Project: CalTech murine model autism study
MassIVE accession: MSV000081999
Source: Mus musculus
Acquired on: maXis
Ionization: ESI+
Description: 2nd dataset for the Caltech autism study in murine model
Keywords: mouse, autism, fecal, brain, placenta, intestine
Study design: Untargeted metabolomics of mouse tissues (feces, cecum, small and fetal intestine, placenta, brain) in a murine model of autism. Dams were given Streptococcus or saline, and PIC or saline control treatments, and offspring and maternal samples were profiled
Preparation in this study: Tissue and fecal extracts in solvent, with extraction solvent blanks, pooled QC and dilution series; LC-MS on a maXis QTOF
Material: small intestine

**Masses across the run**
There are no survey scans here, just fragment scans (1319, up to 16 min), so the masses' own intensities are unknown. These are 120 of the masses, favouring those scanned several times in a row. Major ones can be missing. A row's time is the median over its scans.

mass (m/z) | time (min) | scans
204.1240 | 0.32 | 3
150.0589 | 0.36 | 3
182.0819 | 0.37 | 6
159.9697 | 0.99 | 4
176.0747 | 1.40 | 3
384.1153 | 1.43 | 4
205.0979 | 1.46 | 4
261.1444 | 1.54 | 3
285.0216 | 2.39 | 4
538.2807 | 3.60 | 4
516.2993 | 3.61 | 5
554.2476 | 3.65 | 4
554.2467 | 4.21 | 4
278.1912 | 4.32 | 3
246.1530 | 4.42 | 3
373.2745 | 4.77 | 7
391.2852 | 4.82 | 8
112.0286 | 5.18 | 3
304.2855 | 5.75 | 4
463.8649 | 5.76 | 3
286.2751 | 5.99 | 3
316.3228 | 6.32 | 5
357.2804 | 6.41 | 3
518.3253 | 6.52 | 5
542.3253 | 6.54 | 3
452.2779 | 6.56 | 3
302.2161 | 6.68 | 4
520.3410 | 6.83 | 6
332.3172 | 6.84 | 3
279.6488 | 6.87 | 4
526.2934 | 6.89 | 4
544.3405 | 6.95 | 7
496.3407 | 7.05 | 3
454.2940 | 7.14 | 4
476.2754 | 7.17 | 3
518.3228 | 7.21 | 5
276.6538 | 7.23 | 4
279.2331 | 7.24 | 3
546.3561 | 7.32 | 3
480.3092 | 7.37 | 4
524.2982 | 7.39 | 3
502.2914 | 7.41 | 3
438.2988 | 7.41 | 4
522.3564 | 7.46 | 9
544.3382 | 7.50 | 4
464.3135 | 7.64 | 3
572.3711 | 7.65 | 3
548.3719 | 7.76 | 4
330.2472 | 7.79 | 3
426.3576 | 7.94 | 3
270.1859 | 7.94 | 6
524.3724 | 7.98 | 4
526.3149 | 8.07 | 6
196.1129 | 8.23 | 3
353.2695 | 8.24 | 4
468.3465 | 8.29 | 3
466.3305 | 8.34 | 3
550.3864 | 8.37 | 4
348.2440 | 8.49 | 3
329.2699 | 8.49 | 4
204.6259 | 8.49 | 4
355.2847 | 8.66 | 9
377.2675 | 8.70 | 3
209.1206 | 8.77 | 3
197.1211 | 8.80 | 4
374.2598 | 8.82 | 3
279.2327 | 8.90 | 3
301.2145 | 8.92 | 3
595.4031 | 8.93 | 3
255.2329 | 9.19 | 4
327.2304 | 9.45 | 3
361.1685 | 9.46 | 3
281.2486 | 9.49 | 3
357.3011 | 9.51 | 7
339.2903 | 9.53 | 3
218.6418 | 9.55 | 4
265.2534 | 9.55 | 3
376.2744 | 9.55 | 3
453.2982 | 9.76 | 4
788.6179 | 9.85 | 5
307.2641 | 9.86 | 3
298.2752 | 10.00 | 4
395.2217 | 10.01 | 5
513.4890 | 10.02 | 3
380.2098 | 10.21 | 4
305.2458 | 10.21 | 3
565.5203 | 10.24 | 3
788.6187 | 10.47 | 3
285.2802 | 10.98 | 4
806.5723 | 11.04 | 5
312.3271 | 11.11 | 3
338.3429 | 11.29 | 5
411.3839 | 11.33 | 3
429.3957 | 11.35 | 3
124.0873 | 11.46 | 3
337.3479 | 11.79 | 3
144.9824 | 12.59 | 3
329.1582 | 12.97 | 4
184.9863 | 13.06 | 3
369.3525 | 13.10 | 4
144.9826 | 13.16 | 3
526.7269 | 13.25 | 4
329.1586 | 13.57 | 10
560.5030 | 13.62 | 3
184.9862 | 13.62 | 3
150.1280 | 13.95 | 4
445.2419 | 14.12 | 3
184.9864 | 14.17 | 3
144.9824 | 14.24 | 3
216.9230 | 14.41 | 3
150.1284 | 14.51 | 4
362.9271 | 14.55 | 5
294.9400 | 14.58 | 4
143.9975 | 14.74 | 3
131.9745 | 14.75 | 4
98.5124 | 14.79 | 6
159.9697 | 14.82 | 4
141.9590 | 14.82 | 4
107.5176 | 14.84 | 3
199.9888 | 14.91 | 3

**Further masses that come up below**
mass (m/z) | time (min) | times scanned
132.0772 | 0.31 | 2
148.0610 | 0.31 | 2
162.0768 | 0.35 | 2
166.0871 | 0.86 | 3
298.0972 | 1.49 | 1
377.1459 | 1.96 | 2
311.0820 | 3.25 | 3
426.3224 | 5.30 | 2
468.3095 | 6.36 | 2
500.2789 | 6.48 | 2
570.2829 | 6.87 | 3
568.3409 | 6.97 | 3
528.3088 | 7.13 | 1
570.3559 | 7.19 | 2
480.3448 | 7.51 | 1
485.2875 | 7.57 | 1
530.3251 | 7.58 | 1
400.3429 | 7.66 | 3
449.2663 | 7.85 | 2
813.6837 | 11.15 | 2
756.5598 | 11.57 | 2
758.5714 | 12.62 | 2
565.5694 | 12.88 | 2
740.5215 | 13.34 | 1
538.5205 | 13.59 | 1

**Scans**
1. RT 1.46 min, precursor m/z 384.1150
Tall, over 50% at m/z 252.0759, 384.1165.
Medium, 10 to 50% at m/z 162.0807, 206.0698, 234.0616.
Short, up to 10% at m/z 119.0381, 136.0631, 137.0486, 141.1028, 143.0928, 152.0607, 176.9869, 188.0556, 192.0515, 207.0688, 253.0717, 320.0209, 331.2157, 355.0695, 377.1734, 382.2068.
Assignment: Formula C14H17N5O8, ion [M+H]+. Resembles S-N6-succinyladenosine (O=C(O)CC(Nc1ncnc2c1ncn2C1OC(CO)C(O)C1O)C(=O)O) but not peak for peak; possibly an isomer. Belongs to Nucleosides, nucleotides, and analogues / Purine nucleosides.
Peak formulas, by exact mass:
- 136.0631 C5H6N5+
- 188.0556 C7H10NO5+ (loss of C7H8N4O3)
- 206.0698 C10H10N2O3+•
- 234.0616 C8H12NO7+ (loss of C6H6N4O)
- 252.0759 C11H12N2O5+•
- 384.1165 precursor

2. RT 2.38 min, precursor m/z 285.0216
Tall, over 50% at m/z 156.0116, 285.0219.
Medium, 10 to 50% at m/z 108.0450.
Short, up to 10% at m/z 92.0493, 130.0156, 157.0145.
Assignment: [M+H]+, C10H9ClN4O2S, S(=O)(=O)(Nc1ccc(Cl)nn1)c1ccc(N)cc1, Sulfachloropyridazine [level 2] Ambiguous: Sulfaclozine (Nc1ccc(S(=O)(=O)Nc2cncc(Cl)n2)cc1) fits too. Belongs to Benzenoids / Benzene and substituted derivatives.
Peak formulas, by exact mass:
- 92.0493 C6H6N+ (loss of C4H4ClN3O2S)
- 108.0450 C6H6NO+ (loss of C4H4ClN3OS)
- 156.0116 C6H6NO2S+ (loss of C4H4ClN3)
- 285.0219 precursor

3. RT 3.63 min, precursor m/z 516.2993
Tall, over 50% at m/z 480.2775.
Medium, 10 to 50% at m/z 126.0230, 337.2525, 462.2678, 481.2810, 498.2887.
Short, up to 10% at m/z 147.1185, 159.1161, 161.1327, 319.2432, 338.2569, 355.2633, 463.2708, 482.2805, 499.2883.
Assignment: Tentative: taurohyocholic acid (C26H45NO7S, [M+H]+), C12CCC3(C)C(C(C)CCC(=O)NCCS(=O)(=O)O)CCC3C1C(O)C(O)C1CC(O)CCC12C, or a close isomer. (Lipids and lipid-like molecules / Steroids and steroid derivatives).
Peak formulas, by exact mass:
- 126.0230 C2H8NO3S+
- 319.2432 C24H31+
- 337.2525 C24H33O+
- 355.2633 C24H35O2+
- 462.2678 C26H40NO4S+ (loss of 3 H2O)
- 480.2775 C26H42NO5S+ (loss of 2 H2O)
- 498.2887 C26H44NO6S+ (loss of H2O)

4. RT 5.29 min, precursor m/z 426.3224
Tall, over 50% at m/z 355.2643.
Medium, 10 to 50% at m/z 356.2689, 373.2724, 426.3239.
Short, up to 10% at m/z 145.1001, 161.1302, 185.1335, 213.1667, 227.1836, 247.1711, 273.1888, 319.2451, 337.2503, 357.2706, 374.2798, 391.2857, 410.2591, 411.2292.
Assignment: [M+NH4]+ of C24H40O5; probably cholic acid, CC(CCC(=O)O)C1CCC2C3C(O)CC4CC(O)CCC4(C)C3CC(O)C12C or a near isomer. (p = 0.74). Class: Steroids and steroid derivatives. A better scan would help confirm this.
Peak formulas, by exact mass:
- 185.1335 C14H17+
- 355.2643 C24H35O2+
- 391.2857 C24H39O4+ (loss of H2O + NH3)
- 426.3239 precursor
Chance of each structure for C24H40O5 [M+NH4]+:
- cholic acid, CC(CCC(=O)O)C1CCC2C3C(O)CC4CC(O)CCC4(C)C3CC(O)C12C: 13%
- Muricholic acid, CC(CCC(=O)O)C1CCC2C3C(O)C(O)C4CC(O)CCC4(C)C3CCC12C: 5%
- 1,3,12-Trihydroxycholan-24-oic acid, CC(CCC(=O)O)C1CCC2C3CCC4CC(O)CC(O)C4(C)C3CC(O)C12C: 4%
- other: 78%

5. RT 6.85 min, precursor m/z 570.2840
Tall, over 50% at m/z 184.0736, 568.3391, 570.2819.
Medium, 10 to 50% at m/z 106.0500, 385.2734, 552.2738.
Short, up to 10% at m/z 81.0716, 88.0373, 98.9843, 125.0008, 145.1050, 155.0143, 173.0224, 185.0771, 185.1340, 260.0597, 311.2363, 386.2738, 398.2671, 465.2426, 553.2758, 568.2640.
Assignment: A weak lead: LPS 22:6, C28H44NO9P, [M+H]+. (p = 0.66).
Peak formulas, by exact mass:
- 98.9843 H4O4P+
- 106.0500 C3H8NO3+
- 125.0008 C2H6O4P+
- 173.0224 C3H10O6P+
- 184.0736 C5H15NO4P+
- 311.2363 C15H36O4P+
- 465.2426 C25H38O6P+ (loss of C3H7NO3)
- 552.2738 C28H43NO8P+ (loss of H2O)
- 570.2819 precursor

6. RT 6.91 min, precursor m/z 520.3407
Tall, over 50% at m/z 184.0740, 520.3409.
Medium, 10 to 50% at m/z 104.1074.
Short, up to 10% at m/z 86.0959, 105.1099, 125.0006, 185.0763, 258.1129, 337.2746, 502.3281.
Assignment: Fragments are those of a lysophosphatidylcholine. Mass fits LPC 18:2, C26H50NO7P, as [M+H]+. Double-bond position and branching are not determined.
Peak formulas, by exact mass:
- 86.0959 C5H12N+
- 104.1074 C5H14NO+
- 125.0006 C2H6O4P+
- 184.0740 C5H15NO4P+
- 520.3409 precursor

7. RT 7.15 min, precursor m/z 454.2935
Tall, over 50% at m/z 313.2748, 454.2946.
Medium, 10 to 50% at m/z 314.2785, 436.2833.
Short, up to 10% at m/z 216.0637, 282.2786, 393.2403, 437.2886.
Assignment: Lipid: LPE 16:0 (C21H44NO7P, [M+H]+).
Peak formulas, by exact mass:
- 216.0637 C5H15NO6P+
- 313.2748 C19H37O3+ (loss of C2H8NO4P)
- 393.2403 C19H38O6P+ (loss of C2H7NO)
- 436.2833 C21H43NO6P+ (loss of H2O)
- 454.2946 precursor

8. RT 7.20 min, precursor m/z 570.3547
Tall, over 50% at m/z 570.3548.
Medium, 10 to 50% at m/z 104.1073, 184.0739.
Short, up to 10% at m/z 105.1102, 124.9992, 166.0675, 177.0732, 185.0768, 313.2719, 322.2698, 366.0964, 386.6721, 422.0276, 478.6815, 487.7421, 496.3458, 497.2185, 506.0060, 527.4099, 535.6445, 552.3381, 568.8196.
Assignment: lysophosphatidylcholine; LPC 22:5; C30H52NO7P; [M+H]+. Double-bond position and branching are not determined.
Peak formulas, by exact mass:
- 104.1073 C5H14NO+
- 184.0739 C5H15NO4P+
- 570.3548 precursor

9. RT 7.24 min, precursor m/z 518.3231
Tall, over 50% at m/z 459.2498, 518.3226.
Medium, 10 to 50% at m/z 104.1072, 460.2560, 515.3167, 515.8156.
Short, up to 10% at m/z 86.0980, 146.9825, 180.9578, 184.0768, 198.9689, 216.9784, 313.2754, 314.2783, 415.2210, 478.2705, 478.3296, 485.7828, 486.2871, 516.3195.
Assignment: Likely the lipid LPC 16:0 (C24H50NO7P, [M+Na]+). (p = 0.89).
Peak formulas, by exact mass:
- 104.1072 C5H14NO+
- 146.9825 C2H5NaO4P+
- 184.0768 C12H10NO+
- 313.2754 C19H37O3+
- 459.2498 C21H41NaO7P+ (loss of C3H9N)
- 518.3226 precursor

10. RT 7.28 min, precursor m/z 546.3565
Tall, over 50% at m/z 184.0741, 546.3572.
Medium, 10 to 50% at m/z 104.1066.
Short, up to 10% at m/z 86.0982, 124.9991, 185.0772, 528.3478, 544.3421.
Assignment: Fragments are those of a lysophosphatidylcholine. Mass fits LPC 20:3, C28H52NO7P, as [M+H]+.
Peak formulas, by exact mass:
- 104.1066 C5H14NO+
- 184.0741 C5H15NO4P+
- 528.3478 C28H51NO6P+ (loss of H2O)
- 546.3572 precursor

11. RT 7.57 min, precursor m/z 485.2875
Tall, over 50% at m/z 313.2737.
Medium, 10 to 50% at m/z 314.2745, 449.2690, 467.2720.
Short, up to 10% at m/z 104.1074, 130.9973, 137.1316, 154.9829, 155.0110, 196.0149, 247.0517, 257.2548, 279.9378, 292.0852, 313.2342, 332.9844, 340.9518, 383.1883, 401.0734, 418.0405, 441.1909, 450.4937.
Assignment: Likely the lipid LPG 16:0 (C22H45O9P, [M+H]+). (p = 0.74).
Peak formulas, by exact mass:
- 155.0110 C3H8O5P+
- 313.2737 C19H37O3+ (loss of C3H9O6P)
- 449.2690 C22H42O7P+ (loss of 2 H2O)

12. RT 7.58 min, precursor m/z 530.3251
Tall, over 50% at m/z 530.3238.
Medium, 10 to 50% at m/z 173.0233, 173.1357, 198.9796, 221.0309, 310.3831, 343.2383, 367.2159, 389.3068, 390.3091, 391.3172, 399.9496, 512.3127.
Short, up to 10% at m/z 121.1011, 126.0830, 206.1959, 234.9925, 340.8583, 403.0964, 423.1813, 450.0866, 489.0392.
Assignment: Lipid: LPE 22:4 (C27H48NO7P, [M+H]+). Double-bond position and branching are not determined.
Peak formulas, by exact mass:
- 121.1011 C9H13+
- 198.9796 C7H4O5P+
- 389.3068 C25H41O3+ (loss of C2H8NO4P)
- 530.3238 precursor

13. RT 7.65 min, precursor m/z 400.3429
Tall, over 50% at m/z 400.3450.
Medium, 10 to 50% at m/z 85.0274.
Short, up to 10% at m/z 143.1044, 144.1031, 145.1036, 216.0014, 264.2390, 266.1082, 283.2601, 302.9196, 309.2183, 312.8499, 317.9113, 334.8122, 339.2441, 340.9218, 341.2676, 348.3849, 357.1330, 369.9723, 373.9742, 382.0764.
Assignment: [M+H]+ of CAR 16:0, C23H45NO4 (rule-based lipid annotation).
Peak formulas, by exact mass:
- 144.1031 C7H14NO2+
- 400.3450 precursor

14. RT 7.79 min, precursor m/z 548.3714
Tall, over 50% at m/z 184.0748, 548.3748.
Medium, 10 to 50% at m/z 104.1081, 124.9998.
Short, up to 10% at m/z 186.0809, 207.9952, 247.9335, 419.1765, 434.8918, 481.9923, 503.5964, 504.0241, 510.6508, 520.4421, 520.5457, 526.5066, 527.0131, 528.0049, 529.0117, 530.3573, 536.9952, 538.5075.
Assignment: Level 3: LPC 20:2 | C28H54NO7P | [M+H]+. The chain is known only by its carbons and double bonds.
Peak formulas, by exact mass:
- 104.1081 C5H14NO+
- 124.9998 C2H6O4P+
- 184.0748 C5H15NO4P+
- 548.3748 precursor

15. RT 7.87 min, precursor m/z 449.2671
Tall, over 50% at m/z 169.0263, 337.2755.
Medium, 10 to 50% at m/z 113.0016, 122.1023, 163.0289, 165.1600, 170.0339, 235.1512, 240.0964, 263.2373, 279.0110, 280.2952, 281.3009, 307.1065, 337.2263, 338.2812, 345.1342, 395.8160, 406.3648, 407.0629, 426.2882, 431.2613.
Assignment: [M+H]+ of C22H41O7P; probably CCCCCC=CCC=CCCCCCCCC(=O)OCC(O)COP(=O)(O)OC or a near isomer.

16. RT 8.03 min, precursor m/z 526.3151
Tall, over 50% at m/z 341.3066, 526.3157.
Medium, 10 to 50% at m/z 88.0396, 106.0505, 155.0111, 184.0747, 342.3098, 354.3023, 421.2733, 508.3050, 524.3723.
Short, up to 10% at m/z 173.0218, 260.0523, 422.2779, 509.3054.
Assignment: Lipid LPS 18:0 (C24H48NO9P, [M+H]+); chains and positions are not fixed. (p = 0.95).
Peak formulas, by exact mass:
- 88.0396 C3H6NO2+
- 106.0505 C3H8NO3+
- 155.0111 C3H8O5P+
- 173.0218 C3H10O6P+
- 184.0747 C5H15NO4P+
- 341.3066 C21H41O3+ (loss of C3H8NO6P)
- 354.3023 C21H40NO3+ (loss of C3H9O6P)
- 421.2733 C21H42O6P+ (loss of C3H7NO3)
- 508.3050 C24H47NO8P+ (loss of H2O)
- 526.3157 precursor

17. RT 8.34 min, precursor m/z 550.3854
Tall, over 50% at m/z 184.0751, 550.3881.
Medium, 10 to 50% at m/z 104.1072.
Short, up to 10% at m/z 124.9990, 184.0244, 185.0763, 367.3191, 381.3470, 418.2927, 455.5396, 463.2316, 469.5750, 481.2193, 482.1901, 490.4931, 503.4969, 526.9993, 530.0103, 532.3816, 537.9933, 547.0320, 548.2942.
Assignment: Fragments are those of a lysophosphatidylcholine. Mass fits LPC 20:1, C28H56NO7P, as [M+H]+. Double-bond position and branching are not determined.
Peak formulas, by exact mass:
- 104.1072 C5H14NO+
- 550.3881 precursor

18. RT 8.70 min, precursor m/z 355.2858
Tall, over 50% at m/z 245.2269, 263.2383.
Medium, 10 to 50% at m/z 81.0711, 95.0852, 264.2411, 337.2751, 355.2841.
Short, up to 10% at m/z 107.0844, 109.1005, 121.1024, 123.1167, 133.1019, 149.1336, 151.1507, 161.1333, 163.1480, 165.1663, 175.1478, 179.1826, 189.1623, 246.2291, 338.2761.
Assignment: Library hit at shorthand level: MG 18:2 | C21H38O4 | [M+H]+. The chain is known only by its carbons and double bonds. (monoacylglycerol).
Peak formulas, by exact mass:
- 81.0711 C6H9+
- 95.0852 C7H11+
- 121.1024 C9H13+
- 123.1167 C9H15+
- 133.1019 C10H13+
- 149.1336 C11H17+
- 161.1333 C12H17+
- 163.1480 C12H19+ (loss of C9H20O4)
- 175.1478 C13H19+
- 245.2269 C18H29+
- 263.2383 C18H31O+ (loss of C3H8O3)
- 337.2751 C21H37O3+ (loss of H2O)
- 355.2841 precursor

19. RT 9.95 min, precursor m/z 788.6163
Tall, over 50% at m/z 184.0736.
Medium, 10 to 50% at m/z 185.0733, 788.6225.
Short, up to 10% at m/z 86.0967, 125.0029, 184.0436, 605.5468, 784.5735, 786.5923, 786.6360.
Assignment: phosphatidylcholine; PC 36:1; C44H86NO8P; [M+H]+.
Peak formulas, by exact mass:
- 184.0736 C5H15NO4P+
- 788.6225 precursor

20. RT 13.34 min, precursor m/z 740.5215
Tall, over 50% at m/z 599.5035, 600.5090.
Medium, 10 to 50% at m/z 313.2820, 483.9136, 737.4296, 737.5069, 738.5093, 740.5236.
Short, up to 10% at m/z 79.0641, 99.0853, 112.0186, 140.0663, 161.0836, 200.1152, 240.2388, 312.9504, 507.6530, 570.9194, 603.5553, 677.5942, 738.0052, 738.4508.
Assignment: Level 3: PE 36:4 | C41H74NO8P | [M+H]+. Sum composition; the individual chains are not resolved.
Peak formulas, by exact mass:
- 599.5035 C39H67O4+ (loss of C2H8NO4P)
- 740.5236 precursor

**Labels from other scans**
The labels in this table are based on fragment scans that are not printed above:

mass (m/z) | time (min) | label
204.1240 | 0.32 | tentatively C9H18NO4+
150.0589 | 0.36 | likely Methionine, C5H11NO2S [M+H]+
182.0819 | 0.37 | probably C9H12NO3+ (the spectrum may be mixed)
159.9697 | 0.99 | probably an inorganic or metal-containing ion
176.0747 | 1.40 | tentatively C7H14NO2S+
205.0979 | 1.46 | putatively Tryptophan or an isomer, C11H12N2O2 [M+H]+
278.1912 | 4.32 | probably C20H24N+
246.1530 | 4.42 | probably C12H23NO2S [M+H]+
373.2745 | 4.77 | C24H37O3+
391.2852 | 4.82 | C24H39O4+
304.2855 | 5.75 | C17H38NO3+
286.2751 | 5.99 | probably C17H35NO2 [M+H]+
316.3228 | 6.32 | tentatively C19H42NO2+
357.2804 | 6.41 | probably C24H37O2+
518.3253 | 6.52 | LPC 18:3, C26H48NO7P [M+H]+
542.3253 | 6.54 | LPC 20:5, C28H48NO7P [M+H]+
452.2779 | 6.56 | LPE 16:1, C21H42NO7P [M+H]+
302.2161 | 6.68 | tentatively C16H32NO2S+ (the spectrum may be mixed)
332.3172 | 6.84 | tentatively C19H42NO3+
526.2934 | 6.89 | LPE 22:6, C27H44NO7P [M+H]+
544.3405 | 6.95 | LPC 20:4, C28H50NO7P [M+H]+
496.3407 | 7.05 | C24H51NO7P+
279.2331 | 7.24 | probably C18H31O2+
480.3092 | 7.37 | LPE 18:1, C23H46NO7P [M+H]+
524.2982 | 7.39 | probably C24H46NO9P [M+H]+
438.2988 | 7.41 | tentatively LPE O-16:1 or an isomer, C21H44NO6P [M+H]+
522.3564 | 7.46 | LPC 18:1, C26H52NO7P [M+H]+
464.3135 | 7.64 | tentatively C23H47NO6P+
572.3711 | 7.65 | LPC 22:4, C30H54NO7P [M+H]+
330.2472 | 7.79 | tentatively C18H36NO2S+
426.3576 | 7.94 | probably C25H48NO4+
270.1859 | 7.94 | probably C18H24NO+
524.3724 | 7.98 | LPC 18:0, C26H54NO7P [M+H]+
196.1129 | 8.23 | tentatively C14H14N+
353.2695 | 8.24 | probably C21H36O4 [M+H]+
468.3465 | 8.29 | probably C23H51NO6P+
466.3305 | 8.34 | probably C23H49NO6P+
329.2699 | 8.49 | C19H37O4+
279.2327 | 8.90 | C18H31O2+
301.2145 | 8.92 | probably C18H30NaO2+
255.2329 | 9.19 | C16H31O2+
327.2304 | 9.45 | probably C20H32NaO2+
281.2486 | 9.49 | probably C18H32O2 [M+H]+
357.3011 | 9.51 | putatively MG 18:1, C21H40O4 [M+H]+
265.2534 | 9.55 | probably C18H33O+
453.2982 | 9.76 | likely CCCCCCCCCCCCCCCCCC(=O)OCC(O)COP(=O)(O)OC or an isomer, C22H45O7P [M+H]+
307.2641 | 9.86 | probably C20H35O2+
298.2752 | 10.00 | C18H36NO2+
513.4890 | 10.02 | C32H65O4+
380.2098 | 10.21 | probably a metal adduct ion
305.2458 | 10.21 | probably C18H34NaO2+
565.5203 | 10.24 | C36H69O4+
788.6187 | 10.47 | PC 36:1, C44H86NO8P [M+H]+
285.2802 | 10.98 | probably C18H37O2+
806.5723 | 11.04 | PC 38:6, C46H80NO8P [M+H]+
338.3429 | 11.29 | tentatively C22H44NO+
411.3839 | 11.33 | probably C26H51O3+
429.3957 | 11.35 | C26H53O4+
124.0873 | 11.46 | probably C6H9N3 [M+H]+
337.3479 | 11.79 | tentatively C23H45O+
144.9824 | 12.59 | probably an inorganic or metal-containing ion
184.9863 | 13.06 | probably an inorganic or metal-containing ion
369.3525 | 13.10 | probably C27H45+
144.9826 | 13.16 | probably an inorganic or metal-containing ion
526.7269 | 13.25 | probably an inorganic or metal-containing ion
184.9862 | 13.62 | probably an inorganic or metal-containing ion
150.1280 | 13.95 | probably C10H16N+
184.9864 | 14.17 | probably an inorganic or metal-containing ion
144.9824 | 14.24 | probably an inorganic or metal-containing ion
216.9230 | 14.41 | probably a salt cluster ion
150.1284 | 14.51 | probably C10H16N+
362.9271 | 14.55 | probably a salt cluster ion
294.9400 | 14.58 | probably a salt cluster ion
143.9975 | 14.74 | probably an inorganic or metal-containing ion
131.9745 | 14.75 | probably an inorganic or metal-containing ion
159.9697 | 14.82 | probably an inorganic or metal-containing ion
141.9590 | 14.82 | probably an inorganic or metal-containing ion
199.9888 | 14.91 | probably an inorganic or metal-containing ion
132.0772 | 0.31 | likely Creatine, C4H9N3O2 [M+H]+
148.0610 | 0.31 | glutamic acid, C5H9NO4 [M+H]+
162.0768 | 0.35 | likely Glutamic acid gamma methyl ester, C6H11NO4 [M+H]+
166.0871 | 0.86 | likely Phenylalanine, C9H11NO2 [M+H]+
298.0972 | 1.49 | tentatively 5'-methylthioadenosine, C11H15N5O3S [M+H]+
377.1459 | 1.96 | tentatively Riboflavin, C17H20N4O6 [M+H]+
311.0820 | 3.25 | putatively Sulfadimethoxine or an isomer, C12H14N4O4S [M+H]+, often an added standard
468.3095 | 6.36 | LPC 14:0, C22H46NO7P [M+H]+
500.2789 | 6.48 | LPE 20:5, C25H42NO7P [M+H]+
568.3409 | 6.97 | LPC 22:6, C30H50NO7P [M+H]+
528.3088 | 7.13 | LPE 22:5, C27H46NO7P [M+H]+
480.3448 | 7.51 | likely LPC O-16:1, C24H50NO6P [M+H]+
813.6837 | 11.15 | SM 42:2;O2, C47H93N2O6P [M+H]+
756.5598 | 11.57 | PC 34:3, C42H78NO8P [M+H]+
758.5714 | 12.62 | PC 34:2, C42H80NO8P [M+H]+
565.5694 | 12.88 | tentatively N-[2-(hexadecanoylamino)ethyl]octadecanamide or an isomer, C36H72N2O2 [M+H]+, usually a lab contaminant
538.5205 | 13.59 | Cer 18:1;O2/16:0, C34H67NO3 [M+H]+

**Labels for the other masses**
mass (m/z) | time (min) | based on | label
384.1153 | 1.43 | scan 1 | tentatively S-N6-succinyladenosine or an isomer, C14H17N5O8 [M+H]+
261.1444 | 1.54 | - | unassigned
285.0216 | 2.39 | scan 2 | putatively Sulfachloropyridazine or an isomer, C10H9ClN4O2S [M+H]+, often an added standard
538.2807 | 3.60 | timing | probably [M+Na]+ of the molecule that gives 516.2993 (tentatively taurohyocholic acid or an isomer)
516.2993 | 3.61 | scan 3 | tentatively taurohyocholic acid or an isomer, C26H45NO7S [M+H]+
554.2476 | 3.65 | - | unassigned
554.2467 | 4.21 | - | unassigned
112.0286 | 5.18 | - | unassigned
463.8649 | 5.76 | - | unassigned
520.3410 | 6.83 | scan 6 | LPC 18:2, C26H50NO7P [M+H]+
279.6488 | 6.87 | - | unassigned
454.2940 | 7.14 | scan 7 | LPE 16:0, C21H44NO7P [M+H]+
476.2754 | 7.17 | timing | probably [M+Na]+ of the molecule that gives 454.2940 (LPE 16:0)
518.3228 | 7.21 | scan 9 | likely LPC 16:0, C24H50NO7P [M+Na]+
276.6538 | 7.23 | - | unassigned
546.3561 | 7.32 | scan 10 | LPC 20:3, C28H52NO7P [M+H]+
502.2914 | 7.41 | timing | probably [M+Na]+ of the molecule that gives 480.3092 (LPE 18:1)
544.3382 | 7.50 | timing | probably [M+Na]+ of the molecule that gives 522.3564 (LPC 18:1)
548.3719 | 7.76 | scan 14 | LPC 20:2, C28H54NO7P [M+H]+
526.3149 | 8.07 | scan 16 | LPS 18:0, C24H48NO9P [M+H]+
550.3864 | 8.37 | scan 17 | LPC 20:1, C28H56NO7P [M+H]+
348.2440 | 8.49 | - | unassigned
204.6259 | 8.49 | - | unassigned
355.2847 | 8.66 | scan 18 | putatively MG 18:2, C21H38O4 [M+H]+
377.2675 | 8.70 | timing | probably [M+Na]+ of the molecule that gives 355.2847 (putatively MG 18:2)
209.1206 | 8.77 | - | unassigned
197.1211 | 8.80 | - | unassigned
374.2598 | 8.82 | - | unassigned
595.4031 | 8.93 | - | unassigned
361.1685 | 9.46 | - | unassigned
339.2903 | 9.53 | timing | probably [M+H-H2O]+ of the molecule that gives 357.3011 (putatively MG 18:1)
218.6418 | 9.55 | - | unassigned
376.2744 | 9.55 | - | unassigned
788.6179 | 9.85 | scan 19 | PC 36:1, C44H86NO8P [M+H]+
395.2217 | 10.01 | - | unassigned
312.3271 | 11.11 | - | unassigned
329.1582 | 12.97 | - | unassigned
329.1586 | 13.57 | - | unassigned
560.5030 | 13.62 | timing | probably [M+Na]+ of the molecule that gives 538.5205 (Cer 18:1;O2/16:0)
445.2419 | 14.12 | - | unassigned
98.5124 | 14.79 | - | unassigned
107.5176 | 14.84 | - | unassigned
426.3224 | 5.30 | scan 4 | likely cholic acid or an isomer, C24H40O5 [M+NH4]+
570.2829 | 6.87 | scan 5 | tentatively LPS 22:6, C28H44NO9P [M+H]+
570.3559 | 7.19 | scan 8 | LPC 22:5, C30H52NO7P [M+H]+
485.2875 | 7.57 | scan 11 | likely LPG 16:0, C22H45O9P [M+H]+
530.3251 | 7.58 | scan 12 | LPE 22:4, C27H48NO7P [M+H]+
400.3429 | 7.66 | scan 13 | CAR 16:0, C23H45NO4 [M+H]+
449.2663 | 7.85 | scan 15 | likely CCCCCC=CCC=CCCCCCCCC(=O)OCC(O)COP(=O)(O)OC or an isomer, C22H41O7P [M+H]+
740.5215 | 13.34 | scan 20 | PE 36:4, C41H74NO8P [M+H]+

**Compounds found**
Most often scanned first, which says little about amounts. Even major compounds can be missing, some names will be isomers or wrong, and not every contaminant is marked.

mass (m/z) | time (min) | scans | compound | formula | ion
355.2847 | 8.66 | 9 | putatively MG 18:2 | C21H38O4 | [M+H]+
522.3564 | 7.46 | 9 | LPC 18:1 | C26H52NO7P | [M+H]+
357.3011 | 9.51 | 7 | putatively MG 18:1 | C21H40O4 | [M+H]+
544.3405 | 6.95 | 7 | LPC 20:4 | C28H50NO7P | [M+H]+
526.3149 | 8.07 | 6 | LPS 18:0 | C24H48NO9P | [M+H]+
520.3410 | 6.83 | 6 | LPC 18:2 | C26H50NO7P | [M+H]+
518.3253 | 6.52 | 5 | LPC 18:3 | C26H48NO7P | [M+H]+
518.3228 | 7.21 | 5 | likely LPC 16:0 | C24H50NO7P | [M+Na]+
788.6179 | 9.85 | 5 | PC 36:1 | C44H86NO8P | [M+H]+
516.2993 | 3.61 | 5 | tentatively taurohyocholic acid or an isomer | C26H45NO7S | [M+H]+
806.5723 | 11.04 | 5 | PC 38:6 | C46H80NO8P | [M+H]+
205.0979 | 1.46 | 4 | putatively Tryptophan or an isomer | C11H12N2O2 | [M+H]+
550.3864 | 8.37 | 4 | LPC 20:1 | C28H56NO7P | [M+H]+
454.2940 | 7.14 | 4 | LPE 16:0 | C21H44NO7P | [M+H]+
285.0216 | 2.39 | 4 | putatively Sulfachloropyridazine or an isomer, often an added standard | C10H9ClN4O2S | [M+H]+
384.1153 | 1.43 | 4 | tentatively S-N6-succinyladenosine or an isomer | C14H17N5O8 | [M+H]+
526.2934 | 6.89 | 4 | LPE 22:6 | C27H44NO7P | [M+H]+
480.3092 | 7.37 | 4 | LPE 18:1 | C23H46NO7P | [M+H]+
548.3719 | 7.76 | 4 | LPC 20:2 | C28H54NO7P | [M+H]+
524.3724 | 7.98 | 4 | LPC 18:0 | C26H54NO7P | [M+H]+
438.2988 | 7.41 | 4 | tentatively LPE O-16:1 or an isomer | C21H44NO6P | [M+H]+
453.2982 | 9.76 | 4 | likely CCCCCCCCCCCCCCCCCC(=O)OCC(O)COP(=O)(O)OC or an isomer | C22H45O7P | [M+H]+
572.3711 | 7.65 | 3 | LPC 22:4 | C30H54NO7P | [M+H]+
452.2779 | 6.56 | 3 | LPE 16:1 | C21H42NO7P | [M+H]+
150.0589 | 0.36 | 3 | likely Methionine | C5H11NO2S | [M+H]+
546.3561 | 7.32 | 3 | LPC 20:3 | C28H52NO7P | [M+H]+
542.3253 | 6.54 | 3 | LPC 20:5 | C28H48NO7P | [M+H]+
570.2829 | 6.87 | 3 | tentatively LPS 22:6 | C28H44NO9P | [M+H]+
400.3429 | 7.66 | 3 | CAR 16:0 | C23H45NO4 | [M+H]+
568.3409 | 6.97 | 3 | LPC 22:6 | C30H50NO7P | [M+H]+
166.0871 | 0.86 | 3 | likely Phenylalanine | C9H11NO2 | [M+H]+
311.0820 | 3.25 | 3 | putatively Sulfadimethoxine or an isomer, often an added standard | C12H14N4O4S | [M+H]+
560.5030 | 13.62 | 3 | Cer 18:1;O2/16:0 | C34H67NO3 | probably [M+Na]+
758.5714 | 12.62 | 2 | PC 34:2 | C42H80NO8P | [M+H]+
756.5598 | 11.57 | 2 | PC 34:3 | C42H78NO8P | [M+H]+
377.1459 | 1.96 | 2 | tentatively Riboflavin | C17H20N4O6 | [M+H]+
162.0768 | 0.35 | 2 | likely Glutamic acid gamma methyl ester | C6H11NO4 | [M+H]+
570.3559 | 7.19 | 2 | LPC 22:5 | C30H52NO7P | [M+H]+
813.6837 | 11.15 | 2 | SM 42:2;O2 | C47H93N2O6P | [M+H]+
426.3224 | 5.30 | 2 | likely cholic acid or an isomer | C24H40O5 | [M+NH4]+
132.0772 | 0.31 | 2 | likely Creatine | C4H9N3O2 | [M+H]+
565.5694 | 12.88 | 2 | tentatively N-[2-(hexadecanoylamino)ethyl]octadecanamide or an isomer, usually a lab contaminant | C36H72N2O2 | [M+H]+
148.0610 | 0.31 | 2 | glutamic acid | C5H9NO4 | [M+H]+
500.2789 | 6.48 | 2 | LPE 20:5 | C25H42NO7P | [M+H]+
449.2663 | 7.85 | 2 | likely CCCCCC=CCC=CCCCCCCCC(=O)OCC(O)COP(=O)(O)OC or an isomer | C22H41O7P | [M+H]+
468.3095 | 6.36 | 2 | LPC 14:0 | C22H46NO7P | [M+H]+
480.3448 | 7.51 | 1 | likely LPC O-16:1 | C24H50NO6P | [M+H]+
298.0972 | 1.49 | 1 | tentatively 5'-methylthioadenosine | C11H15N5O3S | [M+H]+
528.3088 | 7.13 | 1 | LPE 22:5 | C27H46NO7P | [M+H]+
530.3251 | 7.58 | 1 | LPE 22:4 | C27H48NO7P | [M+H]+
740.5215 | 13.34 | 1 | PE 36:4 | C41H74NO8P | [M+H]+
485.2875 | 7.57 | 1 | likely LPG 16:0 | C22H45O9P | [M+H]+